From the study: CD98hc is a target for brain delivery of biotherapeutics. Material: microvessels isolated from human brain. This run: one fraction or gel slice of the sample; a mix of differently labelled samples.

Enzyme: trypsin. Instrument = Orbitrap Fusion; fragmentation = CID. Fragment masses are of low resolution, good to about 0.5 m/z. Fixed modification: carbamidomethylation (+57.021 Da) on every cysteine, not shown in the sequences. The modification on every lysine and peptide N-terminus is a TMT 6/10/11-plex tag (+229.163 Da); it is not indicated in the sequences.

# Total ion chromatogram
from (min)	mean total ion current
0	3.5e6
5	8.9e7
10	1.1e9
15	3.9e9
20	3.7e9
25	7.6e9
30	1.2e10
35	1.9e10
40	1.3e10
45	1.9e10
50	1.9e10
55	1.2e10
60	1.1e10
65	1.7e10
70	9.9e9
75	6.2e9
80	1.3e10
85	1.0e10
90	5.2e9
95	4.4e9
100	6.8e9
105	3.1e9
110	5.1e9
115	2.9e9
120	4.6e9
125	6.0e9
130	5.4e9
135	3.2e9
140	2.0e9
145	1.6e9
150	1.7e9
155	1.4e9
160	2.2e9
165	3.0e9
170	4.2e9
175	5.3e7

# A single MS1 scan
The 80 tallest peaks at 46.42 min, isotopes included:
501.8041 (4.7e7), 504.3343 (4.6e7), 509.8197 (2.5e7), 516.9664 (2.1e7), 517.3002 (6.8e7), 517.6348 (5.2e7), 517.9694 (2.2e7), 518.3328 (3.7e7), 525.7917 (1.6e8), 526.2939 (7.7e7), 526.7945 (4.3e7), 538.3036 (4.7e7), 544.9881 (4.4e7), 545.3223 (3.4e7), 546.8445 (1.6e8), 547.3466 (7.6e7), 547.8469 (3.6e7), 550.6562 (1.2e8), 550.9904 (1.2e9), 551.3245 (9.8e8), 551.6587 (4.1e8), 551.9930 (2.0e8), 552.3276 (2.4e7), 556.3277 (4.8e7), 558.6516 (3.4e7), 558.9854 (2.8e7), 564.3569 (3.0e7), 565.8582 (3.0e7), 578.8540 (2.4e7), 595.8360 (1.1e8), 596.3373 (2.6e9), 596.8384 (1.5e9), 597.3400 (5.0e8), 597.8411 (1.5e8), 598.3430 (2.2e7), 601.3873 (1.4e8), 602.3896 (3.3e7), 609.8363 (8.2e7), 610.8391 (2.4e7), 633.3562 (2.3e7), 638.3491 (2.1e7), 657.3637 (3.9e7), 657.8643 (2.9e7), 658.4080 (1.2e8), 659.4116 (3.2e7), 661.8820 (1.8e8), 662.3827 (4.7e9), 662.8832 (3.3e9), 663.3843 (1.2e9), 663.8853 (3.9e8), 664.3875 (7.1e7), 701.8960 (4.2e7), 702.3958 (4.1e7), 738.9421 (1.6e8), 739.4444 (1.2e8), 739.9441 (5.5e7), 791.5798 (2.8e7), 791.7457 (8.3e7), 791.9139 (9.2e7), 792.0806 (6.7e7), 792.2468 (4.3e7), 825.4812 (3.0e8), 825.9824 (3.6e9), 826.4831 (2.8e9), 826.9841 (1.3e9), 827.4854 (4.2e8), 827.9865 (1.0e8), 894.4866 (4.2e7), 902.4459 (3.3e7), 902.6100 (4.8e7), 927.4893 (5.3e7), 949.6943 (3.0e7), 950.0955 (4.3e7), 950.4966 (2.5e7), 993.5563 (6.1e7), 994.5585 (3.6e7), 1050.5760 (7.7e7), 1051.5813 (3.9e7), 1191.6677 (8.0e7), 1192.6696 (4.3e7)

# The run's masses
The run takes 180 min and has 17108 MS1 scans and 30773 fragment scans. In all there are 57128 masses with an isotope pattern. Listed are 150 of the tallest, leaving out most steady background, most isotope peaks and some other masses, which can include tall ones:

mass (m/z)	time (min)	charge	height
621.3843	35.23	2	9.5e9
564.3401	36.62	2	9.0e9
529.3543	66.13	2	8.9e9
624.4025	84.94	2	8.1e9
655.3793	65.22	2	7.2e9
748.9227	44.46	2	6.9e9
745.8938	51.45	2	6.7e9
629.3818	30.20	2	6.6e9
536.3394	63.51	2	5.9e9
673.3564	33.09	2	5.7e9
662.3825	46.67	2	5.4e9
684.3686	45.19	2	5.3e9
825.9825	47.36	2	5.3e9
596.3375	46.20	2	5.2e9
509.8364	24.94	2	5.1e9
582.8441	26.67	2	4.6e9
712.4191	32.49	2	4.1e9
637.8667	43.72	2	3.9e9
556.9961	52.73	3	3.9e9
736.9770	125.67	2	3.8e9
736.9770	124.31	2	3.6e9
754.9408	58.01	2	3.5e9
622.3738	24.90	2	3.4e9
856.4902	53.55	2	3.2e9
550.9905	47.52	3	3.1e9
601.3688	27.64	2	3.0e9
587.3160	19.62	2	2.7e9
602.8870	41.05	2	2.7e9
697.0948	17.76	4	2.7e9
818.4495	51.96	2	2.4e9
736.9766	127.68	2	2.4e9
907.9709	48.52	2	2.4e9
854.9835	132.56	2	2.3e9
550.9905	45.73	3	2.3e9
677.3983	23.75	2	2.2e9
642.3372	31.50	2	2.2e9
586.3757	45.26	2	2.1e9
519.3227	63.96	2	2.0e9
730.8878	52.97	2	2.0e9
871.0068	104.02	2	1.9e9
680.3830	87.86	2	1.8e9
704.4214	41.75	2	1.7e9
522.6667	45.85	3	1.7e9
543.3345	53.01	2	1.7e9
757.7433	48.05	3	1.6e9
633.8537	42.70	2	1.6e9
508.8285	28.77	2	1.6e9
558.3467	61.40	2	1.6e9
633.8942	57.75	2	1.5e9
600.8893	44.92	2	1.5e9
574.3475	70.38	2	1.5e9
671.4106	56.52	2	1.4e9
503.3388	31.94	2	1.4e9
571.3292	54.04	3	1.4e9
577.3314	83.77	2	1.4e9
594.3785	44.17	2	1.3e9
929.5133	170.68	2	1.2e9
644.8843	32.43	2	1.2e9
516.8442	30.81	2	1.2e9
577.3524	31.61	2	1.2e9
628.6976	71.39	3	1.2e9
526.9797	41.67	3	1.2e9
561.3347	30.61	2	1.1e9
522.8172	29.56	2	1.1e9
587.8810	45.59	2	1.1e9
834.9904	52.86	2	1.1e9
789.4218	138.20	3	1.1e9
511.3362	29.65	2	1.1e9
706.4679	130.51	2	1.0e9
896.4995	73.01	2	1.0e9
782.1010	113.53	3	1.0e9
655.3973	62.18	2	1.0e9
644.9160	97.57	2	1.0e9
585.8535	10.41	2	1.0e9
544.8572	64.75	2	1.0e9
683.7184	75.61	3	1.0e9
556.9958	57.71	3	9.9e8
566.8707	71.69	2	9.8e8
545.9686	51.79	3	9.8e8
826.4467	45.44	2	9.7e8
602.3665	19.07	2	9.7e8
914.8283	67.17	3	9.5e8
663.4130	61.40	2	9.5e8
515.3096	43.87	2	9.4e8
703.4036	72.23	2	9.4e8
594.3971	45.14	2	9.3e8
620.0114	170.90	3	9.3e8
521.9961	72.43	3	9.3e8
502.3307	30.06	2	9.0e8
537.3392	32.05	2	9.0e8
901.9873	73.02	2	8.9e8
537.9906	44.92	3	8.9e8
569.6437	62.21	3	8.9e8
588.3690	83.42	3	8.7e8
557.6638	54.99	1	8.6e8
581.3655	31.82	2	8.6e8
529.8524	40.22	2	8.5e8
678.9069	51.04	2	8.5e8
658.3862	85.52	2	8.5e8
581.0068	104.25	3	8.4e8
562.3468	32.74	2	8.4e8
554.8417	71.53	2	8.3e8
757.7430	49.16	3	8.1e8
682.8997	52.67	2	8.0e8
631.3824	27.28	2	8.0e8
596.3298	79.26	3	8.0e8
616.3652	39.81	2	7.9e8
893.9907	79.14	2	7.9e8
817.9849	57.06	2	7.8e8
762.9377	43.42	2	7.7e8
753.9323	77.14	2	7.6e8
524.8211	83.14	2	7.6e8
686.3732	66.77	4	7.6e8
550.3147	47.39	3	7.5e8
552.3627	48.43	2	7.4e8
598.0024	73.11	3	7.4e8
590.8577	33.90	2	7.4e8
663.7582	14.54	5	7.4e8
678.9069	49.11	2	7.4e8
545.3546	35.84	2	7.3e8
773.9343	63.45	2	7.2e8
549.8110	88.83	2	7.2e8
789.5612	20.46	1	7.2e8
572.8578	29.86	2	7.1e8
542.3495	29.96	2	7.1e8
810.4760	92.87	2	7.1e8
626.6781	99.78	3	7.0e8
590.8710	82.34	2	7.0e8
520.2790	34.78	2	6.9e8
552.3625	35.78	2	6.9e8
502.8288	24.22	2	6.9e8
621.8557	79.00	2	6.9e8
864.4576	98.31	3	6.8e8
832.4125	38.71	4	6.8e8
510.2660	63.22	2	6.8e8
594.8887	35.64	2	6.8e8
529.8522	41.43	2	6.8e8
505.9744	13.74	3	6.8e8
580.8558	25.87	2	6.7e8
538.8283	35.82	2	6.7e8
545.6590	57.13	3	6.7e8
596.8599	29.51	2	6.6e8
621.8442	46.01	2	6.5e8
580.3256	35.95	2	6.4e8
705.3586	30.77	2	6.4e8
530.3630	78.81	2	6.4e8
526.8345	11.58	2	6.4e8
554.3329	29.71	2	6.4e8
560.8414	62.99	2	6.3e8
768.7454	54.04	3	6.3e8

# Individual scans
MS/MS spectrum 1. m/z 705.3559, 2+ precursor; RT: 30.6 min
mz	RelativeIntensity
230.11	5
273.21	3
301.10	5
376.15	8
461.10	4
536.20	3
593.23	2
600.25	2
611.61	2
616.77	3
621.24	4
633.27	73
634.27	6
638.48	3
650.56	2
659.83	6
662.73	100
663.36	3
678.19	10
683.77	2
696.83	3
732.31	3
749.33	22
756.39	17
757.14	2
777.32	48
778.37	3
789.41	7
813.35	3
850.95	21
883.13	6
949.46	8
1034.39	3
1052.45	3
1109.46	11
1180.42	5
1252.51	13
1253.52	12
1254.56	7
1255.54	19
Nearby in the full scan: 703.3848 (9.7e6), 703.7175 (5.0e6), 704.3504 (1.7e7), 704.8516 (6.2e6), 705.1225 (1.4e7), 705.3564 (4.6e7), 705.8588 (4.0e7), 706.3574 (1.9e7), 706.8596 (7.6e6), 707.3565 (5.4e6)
What it could be:
  ACCGVPCK: 99%
Labelled peaks:
- a1, 273.21
- b1, 301.10
- y1, 376.15
- b2, 461.10
- y2, 536.20
- a3, 593.23
- b3, 621.24
- y3, 633.27
- y3+i, 634.27
- b4, 678.19
- y4, 732.31
- a5, 749.33
- b5, 777.32
- b5+i, 778.37
- y5, 789.41
- y6, 949.46
- b7, 1034.39
- y7, 1109.46

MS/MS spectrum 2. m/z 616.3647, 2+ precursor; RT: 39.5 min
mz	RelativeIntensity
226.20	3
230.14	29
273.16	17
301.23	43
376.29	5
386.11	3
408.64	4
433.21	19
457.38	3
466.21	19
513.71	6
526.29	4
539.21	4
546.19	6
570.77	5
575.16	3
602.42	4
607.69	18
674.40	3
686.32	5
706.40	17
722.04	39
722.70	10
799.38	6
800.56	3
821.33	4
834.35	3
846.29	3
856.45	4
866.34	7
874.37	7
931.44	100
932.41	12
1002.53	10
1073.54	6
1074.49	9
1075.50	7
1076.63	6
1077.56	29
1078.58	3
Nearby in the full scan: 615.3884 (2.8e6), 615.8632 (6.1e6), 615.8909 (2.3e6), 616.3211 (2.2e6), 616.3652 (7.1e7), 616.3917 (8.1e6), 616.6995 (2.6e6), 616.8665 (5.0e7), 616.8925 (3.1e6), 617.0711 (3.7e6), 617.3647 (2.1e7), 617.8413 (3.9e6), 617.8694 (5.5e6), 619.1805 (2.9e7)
What it could be:
  APQCLGK: 99%
Labelled peaks:
- a1, 273.16
- b1, 301.23
- y1, 376.29
- y2, 433.21
- y6(2+), 466.21
- b3, 526.29
- b4, 686.32
- y4, 706.40
- b5, 799.38
- b5+i, 800.56
- y5, 834.35
- b6, 856.45
- y6, 931.44
- y6+i, 932.41

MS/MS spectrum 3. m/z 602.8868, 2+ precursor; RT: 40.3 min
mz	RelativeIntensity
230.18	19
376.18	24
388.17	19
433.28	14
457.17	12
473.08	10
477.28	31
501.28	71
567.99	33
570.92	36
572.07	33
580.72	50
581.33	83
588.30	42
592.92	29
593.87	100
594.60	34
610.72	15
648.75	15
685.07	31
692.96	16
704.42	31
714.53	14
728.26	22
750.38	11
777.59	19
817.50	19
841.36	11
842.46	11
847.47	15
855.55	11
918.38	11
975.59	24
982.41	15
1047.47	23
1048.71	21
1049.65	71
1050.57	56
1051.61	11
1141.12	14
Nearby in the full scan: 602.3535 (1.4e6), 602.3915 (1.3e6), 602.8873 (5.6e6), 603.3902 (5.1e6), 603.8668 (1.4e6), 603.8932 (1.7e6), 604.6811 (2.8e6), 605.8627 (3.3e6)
What it could be:
  GTLVQTK: 95%
Labelled peaks:
- y1, 376.18
- b2, 388.17
- y2, 477.28
- b3, 501.28
- y3-NH3, 588.30
- parent-H2O(2+), 593.87
- y4, 704.42
- y5, 817.50

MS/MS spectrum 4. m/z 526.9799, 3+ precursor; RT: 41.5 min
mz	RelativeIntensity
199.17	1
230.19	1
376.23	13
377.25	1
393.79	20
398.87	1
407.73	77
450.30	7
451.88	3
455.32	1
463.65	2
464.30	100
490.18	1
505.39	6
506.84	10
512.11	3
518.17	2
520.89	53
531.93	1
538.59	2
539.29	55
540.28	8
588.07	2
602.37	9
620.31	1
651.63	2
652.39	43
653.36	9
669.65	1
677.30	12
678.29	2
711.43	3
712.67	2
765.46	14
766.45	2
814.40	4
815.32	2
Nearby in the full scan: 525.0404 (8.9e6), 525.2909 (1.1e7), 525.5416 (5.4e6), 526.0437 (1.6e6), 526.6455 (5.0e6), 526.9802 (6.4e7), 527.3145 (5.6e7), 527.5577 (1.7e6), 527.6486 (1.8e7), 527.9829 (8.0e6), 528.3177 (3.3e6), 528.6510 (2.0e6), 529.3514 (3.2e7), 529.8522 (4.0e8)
What it could be:
  STTTGHLIYK: 99%
Labelled peaks:
- y1, 376.23
- y1+i, 377.25
- b6(2+), 407.73
- y5(2+), 451.88
- b7(2+), 464.30
- y2, 539.29
- y2+i, 540.28
- b9(2+) or b4-H2O, 602.37
- b4, 620.31
- y3, 652.39
- y3+i, 653.36
- b5, 677.30
- b5+i, 678.29
- y4, 765.46
- y4+i, 766.45
- b6, 814.40
- b6+i, 815.32

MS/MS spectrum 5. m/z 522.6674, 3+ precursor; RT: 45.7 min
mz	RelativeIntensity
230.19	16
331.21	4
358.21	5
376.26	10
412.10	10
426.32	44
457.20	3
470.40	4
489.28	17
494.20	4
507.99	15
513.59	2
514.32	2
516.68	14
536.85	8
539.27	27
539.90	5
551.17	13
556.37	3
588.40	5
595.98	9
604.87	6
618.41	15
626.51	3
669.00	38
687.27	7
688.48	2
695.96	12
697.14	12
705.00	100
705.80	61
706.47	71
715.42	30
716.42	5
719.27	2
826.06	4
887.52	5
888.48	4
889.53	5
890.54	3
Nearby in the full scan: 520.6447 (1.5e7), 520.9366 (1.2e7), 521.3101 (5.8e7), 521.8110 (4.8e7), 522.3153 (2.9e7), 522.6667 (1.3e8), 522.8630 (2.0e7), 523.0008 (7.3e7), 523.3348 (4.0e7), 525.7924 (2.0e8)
What it could be:
  TYKPEIK: 99%
Labelled peaks:
- b1, 331.21
- y1, 376.26
- b3(2+), 426.32
- y2, 489.28
- b2, 494.20
- parent-H2O(3+), 516.68
- y5(2+), 536.85
- b5(2+), 539.27
- b6(2+), 595.98
- y3, 618.41
- y4, 715.42
- y4+i, 716.42

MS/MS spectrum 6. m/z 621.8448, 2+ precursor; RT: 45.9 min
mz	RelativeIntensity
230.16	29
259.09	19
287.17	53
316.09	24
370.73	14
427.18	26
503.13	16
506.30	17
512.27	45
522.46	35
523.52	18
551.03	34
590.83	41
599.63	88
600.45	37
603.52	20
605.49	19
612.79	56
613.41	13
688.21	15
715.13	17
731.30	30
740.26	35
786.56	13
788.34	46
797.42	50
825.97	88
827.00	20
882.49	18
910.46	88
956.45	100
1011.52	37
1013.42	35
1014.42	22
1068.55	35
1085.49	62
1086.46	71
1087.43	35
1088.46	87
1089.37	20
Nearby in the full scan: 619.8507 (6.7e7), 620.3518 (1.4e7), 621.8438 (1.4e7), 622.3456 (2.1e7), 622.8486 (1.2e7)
What it could be:
  GPAGPMGLTGR: 99%
Labelled peaks:
- a1, 259.09
- b1, 287.17
- y3-NH3, 316.09
- a3, 427.18
- y5, 503.13
- b4, 512.27
- parent-H2O(2+), 612.79
- y7, 731.30
- b6, 740.26
- y8, 788.34
- b7, 797.42
- a8, 882.49
- b8, 910.46
- y10, 956.45
- b9, 1011.52
- b10, 1068.55

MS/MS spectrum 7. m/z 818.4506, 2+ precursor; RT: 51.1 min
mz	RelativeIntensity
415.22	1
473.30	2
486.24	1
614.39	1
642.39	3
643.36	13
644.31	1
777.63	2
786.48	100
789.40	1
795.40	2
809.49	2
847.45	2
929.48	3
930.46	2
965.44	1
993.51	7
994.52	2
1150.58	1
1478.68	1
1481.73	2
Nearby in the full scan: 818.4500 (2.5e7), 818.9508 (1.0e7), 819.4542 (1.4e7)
What it could be:
  GQAGVM[Oxidation]GFP[Oxidation]GPK: 75%
  another sequence or form: 25%
Labelled peaks:
- b2, 415.22
- y2, 473.30
- b3, 486.24
- b5, 642.39
- y4, 643.36
- y4+i, 644.31
- b6, 789.40
- parent-H2O(2+), 809.49
- y6, 847.45
- b8, 993.51

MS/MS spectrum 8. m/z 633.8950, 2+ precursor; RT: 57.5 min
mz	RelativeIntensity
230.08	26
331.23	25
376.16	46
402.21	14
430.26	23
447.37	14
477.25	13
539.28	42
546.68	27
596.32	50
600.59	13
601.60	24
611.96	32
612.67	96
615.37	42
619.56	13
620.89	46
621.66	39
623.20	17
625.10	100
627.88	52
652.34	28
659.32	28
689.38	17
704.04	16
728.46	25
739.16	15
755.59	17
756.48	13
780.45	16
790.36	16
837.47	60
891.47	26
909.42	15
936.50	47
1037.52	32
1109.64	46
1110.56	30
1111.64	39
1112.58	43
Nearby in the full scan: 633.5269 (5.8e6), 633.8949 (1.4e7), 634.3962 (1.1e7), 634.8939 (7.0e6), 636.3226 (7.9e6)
What it could be:
  TVGQLYK: 99%
Labelled peaks:
- b1, 331.23
- y1, 376.16
- a2, 402.21
- b2, 430.26
- y2, 539.28
- b4, 615.37
- parent-H2O(2+), 625.10
- y3, 652.34
- b5, 728.46
- y4, 780.45
- y5, 837.47
- b6, 891.47
- y6, 936.50

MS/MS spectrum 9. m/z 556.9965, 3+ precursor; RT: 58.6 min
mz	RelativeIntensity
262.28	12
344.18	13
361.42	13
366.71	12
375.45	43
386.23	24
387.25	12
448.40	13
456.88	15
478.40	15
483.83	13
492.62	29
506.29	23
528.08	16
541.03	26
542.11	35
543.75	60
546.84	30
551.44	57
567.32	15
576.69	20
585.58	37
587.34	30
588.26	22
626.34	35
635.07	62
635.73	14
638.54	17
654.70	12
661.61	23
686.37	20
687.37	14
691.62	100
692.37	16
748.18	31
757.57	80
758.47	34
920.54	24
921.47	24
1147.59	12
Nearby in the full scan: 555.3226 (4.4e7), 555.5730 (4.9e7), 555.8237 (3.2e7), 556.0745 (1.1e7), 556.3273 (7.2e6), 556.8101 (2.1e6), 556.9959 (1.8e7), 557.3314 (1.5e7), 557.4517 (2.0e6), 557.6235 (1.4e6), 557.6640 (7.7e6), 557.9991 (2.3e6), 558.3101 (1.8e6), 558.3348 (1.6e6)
What it could be:
  RHPEYAVSVLLR: 99%
Labelled peaks:
- b2(2+), 262.28
- y6(2+), 344.18
- b4(2+), 375.45
- b1, 386.23
- b5(2+), 456.88
- b6(2+), 492.62
- b2-NH3, 506.29
- b7(2+), 542.11
- b8(2+), 585.58
- y5, 587.34
- b9-H2O(2+) or b9-NH3(2+), 626.34
- b9(2+), 635.07
- y6, 686.37
- b10(2+), 691.62
- b11(2+), 748.18
- y7, 757.57
- y7+i, 758.47
- y8, 920.54

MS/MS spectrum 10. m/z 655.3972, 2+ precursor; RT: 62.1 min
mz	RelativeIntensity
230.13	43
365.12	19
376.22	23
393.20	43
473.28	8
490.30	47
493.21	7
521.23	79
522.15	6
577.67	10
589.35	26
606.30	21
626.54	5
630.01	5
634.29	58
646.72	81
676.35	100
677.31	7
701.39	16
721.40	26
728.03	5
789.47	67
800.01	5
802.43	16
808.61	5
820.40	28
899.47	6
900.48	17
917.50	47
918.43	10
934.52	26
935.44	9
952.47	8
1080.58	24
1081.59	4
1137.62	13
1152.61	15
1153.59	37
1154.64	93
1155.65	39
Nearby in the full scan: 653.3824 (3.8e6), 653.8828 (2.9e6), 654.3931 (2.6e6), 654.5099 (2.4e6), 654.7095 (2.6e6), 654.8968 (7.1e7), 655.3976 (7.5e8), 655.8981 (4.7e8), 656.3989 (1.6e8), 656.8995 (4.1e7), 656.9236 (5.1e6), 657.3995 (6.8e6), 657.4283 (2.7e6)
What it could be:
  YQISVNK: 99%
Labelled peaks:
- a1, 365.12
- y1, 376.22
- b1, 393.20
- y2-NH3, 473.28
- y2, 490.30
- a2, 493.21
- b2, 521.23
- b2+i, 522.15
- y3, 589.35
- a3, 606.30
- b3, 634.29
- parent-H2O(2+), 646.72
- y4, 676.35
- y4+i, 677.31
- b4, 721.40
- y5, 789.47
- b5-H2O, 802.43
- b5, 820.40
- y6-H2O, 899.47
- y6-NH3, 900.48
- y6, 917.50
- y6+i, 918.43
- b6, 934.52
- b6+i, 935.44

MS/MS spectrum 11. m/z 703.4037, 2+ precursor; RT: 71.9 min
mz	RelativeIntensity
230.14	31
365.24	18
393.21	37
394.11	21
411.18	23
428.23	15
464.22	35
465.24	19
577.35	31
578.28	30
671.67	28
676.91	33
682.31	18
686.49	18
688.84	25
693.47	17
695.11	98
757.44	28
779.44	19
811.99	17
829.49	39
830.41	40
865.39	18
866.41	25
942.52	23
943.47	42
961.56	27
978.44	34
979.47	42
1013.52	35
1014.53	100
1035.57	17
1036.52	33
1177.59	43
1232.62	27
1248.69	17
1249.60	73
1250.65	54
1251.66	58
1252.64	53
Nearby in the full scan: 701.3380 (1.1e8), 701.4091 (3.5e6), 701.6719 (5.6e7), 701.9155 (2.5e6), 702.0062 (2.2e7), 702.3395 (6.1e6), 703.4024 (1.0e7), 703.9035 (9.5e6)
What it could be:
  YALSNSIGPVR: 99%
Labelled peaks:
- a1, 365.24
- b1, 393.21
- y4-NH3, 411.18
- y4, 428.23
- b2, 464.22
- b3, 577.35
- y8, 829.49
- b6, 865.39
- y9, 942.52
- b7-NH3, 961.56
- b7, 978.44
- y10, 1013.52
- b8, 1035.57

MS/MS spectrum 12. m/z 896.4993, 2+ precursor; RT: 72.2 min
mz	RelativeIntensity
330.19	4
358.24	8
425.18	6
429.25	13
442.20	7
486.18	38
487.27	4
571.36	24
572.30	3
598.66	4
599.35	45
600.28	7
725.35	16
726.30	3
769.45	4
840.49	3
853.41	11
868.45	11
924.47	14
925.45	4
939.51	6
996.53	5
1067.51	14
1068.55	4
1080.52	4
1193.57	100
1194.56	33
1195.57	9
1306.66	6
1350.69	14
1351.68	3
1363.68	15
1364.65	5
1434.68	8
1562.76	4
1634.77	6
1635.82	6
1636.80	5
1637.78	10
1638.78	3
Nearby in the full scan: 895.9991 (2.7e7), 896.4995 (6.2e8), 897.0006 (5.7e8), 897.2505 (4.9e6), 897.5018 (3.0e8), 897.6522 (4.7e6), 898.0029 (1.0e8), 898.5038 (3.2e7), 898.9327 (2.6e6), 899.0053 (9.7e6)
What it could be:
  GAAGLP[Oxidation]GVAGAP[Oxidation]GLP[Oxidation]GPR: 70%
  another sequence or form: 30%
Labelled peaks:
- a2, 330.19
- b2, 358.24
- y4-NH3, 425.18
- b3, 429.25
- y4, 442.20
- b4, 486.18
- b4+i, 487.27
- a5, 571.36
- b5, 599.35
- b5+i, 600.28
- y7, 725.35
- y7+i, 726.30
- b7, 769.45
- a8, 840.49
- y9, 853.41
- b8, 868.45
- y10, 924.47
- y10+i, 925.45
- b9, 939.51
- b10, 996.53
- b11, 1067.51
- b11+i, 1068.55
- y12, 1080.52
- y13, 1193.57
- y13+i, 1194.56
- y14, 1306.66
- b14, 1350.69
- b14+i, 1351.68
- y15, 1363.68
- y15+i, 1364.65
- y16, 1434.68

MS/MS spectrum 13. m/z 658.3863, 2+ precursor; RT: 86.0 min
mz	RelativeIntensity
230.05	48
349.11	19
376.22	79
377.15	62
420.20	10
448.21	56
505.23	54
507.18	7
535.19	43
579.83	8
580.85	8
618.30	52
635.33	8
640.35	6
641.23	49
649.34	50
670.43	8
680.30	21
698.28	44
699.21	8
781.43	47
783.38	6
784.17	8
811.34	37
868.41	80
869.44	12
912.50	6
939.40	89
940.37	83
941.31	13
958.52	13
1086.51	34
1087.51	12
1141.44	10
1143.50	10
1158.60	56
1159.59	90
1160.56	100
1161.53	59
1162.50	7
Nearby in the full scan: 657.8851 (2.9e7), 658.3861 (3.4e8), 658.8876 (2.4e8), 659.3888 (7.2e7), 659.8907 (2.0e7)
What it could be:
  FASYIEK: 99%
Labelled peaks:
- a1, 349.11
- y1, 376.22
- a2, 420.20
- b2, 448.21
- y2, 505.23
- a3, 507.18
- b3, 535.19
- y3, 618.30
- parent-H2O(2+), 649.34
- a4, 670.43
- b4-H2O, 680.30
- b4, 698.28
- b4+i, 699.21
- y4, 781.43
- a5, 783.38
- b5, 811.34
- y5, 868.41
- y5+i, 869.44
- a6, 912.50
- y6, 939.40

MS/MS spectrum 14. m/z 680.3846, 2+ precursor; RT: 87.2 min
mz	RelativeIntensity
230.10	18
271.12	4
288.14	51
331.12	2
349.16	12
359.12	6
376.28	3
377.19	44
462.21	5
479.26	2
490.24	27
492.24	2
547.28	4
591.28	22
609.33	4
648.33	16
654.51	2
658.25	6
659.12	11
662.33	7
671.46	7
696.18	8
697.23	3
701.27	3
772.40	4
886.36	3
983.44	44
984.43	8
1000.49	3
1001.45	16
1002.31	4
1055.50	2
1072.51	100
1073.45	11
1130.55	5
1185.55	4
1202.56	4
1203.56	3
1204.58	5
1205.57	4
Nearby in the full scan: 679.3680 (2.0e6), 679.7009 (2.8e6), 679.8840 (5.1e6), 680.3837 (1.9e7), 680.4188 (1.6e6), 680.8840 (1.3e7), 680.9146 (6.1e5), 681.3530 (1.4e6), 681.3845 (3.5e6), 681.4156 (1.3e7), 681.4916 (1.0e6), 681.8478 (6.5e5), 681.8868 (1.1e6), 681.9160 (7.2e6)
What it could be:
  FPGQLNADLR: 99%
Labelled peaks:
- y2-NH3, 271.12
- y2, 288.14
- a1, 349.16
- b1, 377.19
- y9(2+), 492.24
- parent-H2O(2+), 671.46
- y6, 701.27
- b5, 772.40
- y9, 983.44
- y9+i, 984.43
- b8-NH3, 1055.50
- b8, 1072.51
- b8+i, 1073.45
- b9, 1185.55

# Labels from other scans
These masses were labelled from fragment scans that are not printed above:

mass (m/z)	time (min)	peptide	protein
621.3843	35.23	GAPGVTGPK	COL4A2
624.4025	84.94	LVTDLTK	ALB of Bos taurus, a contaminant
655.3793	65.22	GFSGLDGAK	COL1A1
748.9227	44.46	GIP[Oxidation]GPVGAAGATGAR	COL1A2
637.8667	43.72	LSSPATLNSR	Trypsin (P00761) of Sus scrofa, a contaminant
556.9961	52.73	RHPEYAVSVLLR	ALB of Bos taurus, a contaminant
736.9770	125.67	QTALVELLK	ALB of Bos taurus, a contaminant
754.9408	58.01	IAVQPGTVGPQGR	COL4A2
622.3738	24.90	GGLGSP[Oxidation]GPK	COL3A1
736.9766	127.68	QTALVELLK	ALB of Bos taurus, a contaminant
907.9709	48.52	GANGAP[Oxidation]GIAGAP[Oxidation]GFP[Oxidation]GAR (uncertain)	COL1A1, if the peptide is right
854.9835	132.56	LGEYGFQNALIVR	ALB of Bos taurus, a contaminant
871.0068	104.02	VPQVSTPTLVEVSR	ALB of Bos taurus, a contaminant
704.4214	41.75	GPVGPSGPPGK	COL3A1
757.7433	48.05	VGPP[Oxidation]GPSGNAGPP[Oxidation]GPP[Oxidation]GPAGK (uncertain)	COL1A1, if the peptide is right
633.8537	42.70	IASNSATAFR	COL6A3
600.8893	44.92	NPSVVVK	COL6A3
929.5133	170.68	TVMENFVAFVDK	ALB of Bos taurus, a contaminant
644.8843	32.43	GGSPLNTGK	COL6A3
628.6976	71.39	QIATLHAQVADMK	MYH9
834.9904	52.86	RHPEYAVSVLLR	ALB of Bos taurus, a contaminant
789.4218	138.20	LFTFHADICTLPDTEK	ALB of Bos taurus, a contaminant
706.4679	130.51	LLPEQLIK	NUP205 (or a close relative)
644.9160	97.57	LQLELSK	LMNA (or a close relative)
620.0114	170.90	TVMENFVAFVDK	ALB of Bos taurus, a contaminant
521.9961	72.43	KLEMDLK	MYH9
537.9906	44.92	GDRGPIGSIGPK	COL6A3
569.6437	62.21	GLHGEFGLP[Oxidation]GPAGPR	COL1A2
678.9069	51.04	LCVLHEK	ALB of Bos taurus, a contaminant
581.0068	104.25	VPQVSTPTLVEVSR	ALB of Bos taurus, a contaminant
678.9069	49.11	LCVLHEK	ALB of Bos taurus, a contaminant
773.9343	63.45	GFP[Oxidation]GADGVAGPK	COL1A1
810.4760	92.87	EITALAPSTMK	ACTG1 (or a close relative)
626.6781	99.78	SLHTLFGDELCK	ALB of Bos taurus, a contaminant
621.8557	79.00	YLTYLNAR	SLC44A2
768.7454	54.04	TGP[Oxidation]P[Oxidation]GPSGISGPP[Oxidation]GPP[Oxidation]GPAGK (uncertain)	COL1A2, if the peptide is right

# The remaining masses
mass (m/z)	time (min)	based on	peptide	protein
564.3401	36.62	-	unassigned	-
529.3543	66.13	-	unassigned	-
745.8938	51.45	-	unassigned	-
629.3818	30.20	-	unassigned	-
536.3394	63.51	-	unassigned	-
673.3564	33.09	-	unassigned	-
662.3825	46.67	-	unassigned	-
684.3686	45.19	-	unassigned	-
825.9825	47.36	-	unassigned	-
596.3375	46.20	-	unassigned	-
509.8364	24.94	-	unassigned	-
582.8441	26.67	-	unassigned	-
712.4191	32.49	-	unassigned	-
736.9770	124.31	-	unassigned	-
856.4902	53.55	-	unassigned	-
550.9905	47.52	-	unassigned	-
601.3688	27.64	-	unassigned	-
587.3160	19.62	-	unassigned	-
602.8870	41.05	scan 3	GTLVQTK	H1-4 (or a close relative)
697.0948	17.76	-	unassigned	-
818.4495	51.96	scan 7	GQAGVM[Oxidation]GFP[Oxidation]GPK (uncertain)	COL1A1, if the peptide is right
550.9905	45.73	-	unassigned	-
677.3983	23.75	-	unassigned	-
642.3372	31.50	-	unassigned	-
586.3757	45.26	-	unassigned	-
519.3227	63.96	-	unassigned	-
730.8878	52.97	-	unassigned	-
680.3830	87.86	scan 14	FPGQLNADLR	TUBB4A (or a close relative)
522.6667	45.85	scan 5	TYKPEIK	LAMA2
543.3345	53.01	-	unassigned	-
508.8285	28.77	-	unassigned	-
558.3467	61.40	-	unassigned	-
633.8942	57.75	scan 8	TVGQLYK	MYH9 (or a close relative)
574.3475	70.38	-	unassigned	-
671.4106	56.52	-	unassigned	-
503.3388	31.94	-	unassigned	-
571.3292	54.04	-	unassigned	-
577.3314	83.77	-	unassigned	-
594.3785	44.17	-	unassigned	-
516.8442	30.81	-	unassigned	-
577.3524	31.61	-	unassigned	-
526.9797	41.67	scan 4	STTTGHLIYK	EEF1A1 (or a close relative)
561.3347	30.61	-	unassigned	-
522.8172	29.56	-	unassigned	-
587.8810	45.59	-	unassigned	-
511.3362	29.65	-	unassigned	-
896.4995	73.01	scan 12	GAAGLP[Oxidation]GVAGAP[Oxidation]GLP[Oxidation]GPR (uncertain)	COL1A2, if the peptide is right
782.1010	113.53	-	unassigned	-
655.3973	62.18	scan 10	YQISVNK	FGB
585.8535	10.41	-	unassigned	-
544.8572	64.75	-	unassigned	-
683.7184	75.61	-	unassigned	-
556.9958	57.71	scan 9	RHPEYAVSVLLR	ALB of Bos taurus, a contaminant
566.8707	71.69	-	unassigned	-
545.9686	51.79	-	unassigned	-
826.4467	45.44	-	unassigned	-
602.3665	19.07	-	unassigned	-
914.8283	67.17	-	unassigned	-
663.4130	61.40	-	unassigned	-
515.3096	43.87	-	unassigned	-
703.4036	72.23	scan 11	YALSNSIGPVR	NID1
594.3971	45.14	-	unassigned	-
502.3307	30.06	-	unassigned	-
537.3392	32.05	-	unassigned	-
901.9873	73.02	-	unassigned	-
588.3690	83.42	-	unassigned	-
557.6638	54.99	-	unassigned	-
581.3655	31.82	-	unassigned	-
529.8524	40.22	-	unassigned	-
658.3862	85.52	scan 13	FASYIEK	GFAP
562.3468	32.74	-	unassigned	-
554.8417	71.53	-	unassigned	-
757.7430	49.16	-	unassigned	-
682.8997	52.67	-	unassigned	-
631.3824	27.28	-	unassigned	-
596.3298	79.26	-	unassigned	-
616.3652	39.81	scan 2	APQCLGK	HNRNPU
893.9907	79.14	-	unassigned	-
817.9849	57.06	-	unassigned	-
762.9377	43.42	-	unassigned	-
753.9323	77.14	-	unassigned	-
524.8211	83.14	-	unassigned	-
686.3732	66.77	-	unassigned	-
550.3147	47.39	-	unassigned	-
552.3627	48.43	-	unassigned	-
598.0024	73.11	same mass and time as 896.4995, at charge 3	GAAGLP[Oxidation]GVAGAP[Oxidation]GLP[Oxidation]GPR (uncertain)	COL1A2, if the peptide is right
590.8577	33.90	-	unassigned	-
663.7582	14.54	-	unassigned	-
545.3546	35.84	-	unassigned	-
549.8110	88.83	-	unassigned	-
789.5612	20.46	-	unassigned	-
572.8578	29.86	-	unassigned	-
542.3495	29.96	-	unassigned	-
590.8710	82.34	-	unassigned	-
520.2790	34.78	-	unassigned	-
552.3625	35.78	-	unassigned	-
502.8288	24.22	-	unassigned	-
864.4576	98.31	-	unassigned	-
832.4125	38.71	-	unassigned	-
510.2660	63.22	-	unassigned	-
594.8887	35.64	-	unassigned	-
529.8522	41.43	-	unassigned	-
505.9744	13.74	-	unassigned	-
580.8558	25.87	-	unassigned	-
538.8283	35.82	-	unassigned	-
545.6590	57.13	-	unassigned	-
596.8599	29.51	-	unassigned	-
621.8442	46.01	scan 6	GPAGPMGLTGR	COL5A1
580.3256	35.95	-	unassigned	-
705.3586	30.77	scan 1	ACCGVPCK	COL6A3
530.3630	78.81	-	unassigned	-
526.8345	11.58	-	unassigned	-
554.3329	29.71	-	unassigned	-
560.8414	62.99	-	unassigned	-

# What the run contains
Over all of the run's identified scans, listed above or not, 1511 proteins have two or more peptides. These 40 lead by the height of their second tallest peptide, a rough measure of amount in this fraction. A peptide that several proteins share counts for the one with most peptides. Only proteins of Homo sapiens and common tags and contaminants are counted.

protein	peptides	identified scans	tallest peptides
Albumin (ALB, P02769, Bos taurus), a common contaminant	54	390	8.1e9 3.9e9 3.8e9
Collagen alpha-2(IV) chain (COL4A2, P08572)	18	40	9.5e9 3.5e9 2.3e8
Collagen alpha-1(I) chain (COL1A1, P02452)	29	78	7.2e9 2.4e9 2.4e9
Histone H1.4 (H1-4, P10412) (or a close relative)	4	6	2.7e9 2.3e9 8.8e7
Collagen alpha-1(III) chain (COL3A1, P02461)	10	24	3.4e9 1.7e9 4.0e8
Collagen alpha-3(VI) chain (COL6A3, P12111)	46	80	1.6e9 1.5e9 1.2e9
Myosin-9 (MYH9, P35579)	33	59	1.5e9 1.2e9 9.3e8
Collagen alpha-2(I) chain (COL1A2, P08123)	19	59	6.9e9 1.0e9 1.0e9
Tubulin alpha-1B chain (TUBA1B, P68363) (or a close relative)	35	60	7.8e8 7.3e8 5.5e8
Actin, cytoplasmic 2 (ACTG1, P63261)	23	75	1.4e9 7.1e8 2.4e8
Tubulin beta-4A chain (TUBB4A, P04350)	26	74	1.8e9 6.2e8 2.6e8
Prelamin-A/C (LMNA, P02545)	11	12	1.0e9 5.9e8 1.0e8
Elongation factor 1-alpha 1 (EEF1A1, P68104) (or a close relative)	15	22	1.2e9 5.5e8 1.9e8
Basement membrane-specific heparan sulfate proteoglycan core protein (HSPG2, P98160)	74	129	5.0e8 4.2e8 4.0e8
Laminin subunit alpha-2 (LAMA2, P24043)	53	87	1.7e9 4.0e8 3.1e8
Tubulin beta-2A chain (TUBB2A, Q13885)	7	18	3.8e8 3.7e8 1.4e7
Nidogen-1 (NID1, P14543)	23	55	9.4e8 3.4e8 3.2e8
Myelin proteolipid protein (PLP1, P60201)	7	11	4.5e8 3.2e8 2.6e8
Neurofilament medium polypeptide (NEFM, P07197)	10	10	3.5e8 3.2e8 5.4e7
Collagen alpha-1(VI) chain (COL6A1, P12109)	12	35	3.6e8 3.1e8 2.9e8
Heterogeneous nuclear ribonucleoprotein U (HNRNPU, Q00839)	12	18	7.9e8 3.1e8 9.2e7
Trypsin (P00761, Sus scrofa), a common contaminant	5	25	3.9e9 3.0e8 1.9e7
Histone H4 (H4C1, P62805)	6	14	4.5e8 3.0e8 4.9e7
Myelin basic protein (MBP, P02686)	7	12	4.8e8 2.9e8 4.4e7
Guanine nucleotide-binding protein G(I)/G(S)/G(T) subunit beta-1 (GNB1, P62873)	14	25	8.1e8 2.7e8 1.7e8
Filamin-A (FLNA, P21333)	27	38	4.1e8 2.4e8 2.1e8
Spectrin alpha chain, non-erythrocytic 1 (SPTAN1, Q13813)	26	36	3.9e8 2.4e8 1.9e8
Sodium/potassium-transporting ATPase subunit alpha-2 (ATP1A2, P50993)	14	21	3.6e8 2.4e8 2.4e8
Collagen alpha-1(IV) chain (COL4A1, P02462)	13	54	4.6e8 2.2e8 1.5e8
Fibronectin (FN1, P02751)	23	34	2.5e8 2.0e8 1.6e8
ATP synthase F(1) complex subunit beta, mitochondrial (ATP5F1B, P06576)	8	14	2.3e8 2.0e8 8.8e7
EH domain-containing protein 2 (EHD2, Q9NZN4)	8	10	3.5e8 2.0e8 1.3e7
Laminin subunit alpha-5 (LAMA5, O15230)	29	44	2.5e8 1.9e8 1.3e8
Agrin (AGRN, O00468)	27	39	2.4e8 1.9e8 1.6e8
Biglycan (BGN, P21810)	8	15	4.8e8 1.8e8 1.7e7
Clathrin heavy chain 1 (CLTC, Q00610)	26	42	1.8e8 1.7e8 7.5e7
Fibrinogen beta chain (FGB, P02675)	19	36	1.0e9 1.7e8 8.6e7
Band 3 anion transport protein (SLC4A1, P02730)	6	11	2.6e8 1.7e8 1.5e8
S-adenosylhomocysteine hydrolase-like protein 1 (AHCYL1, O43865)	7	9	3.6e8 1.7e8 4.1e7
Cytochrome b-c1 complex subunit 2, mitochondrial (UQCRC2, P22695)	9	14	1.6e8 1.6e8 8.4e7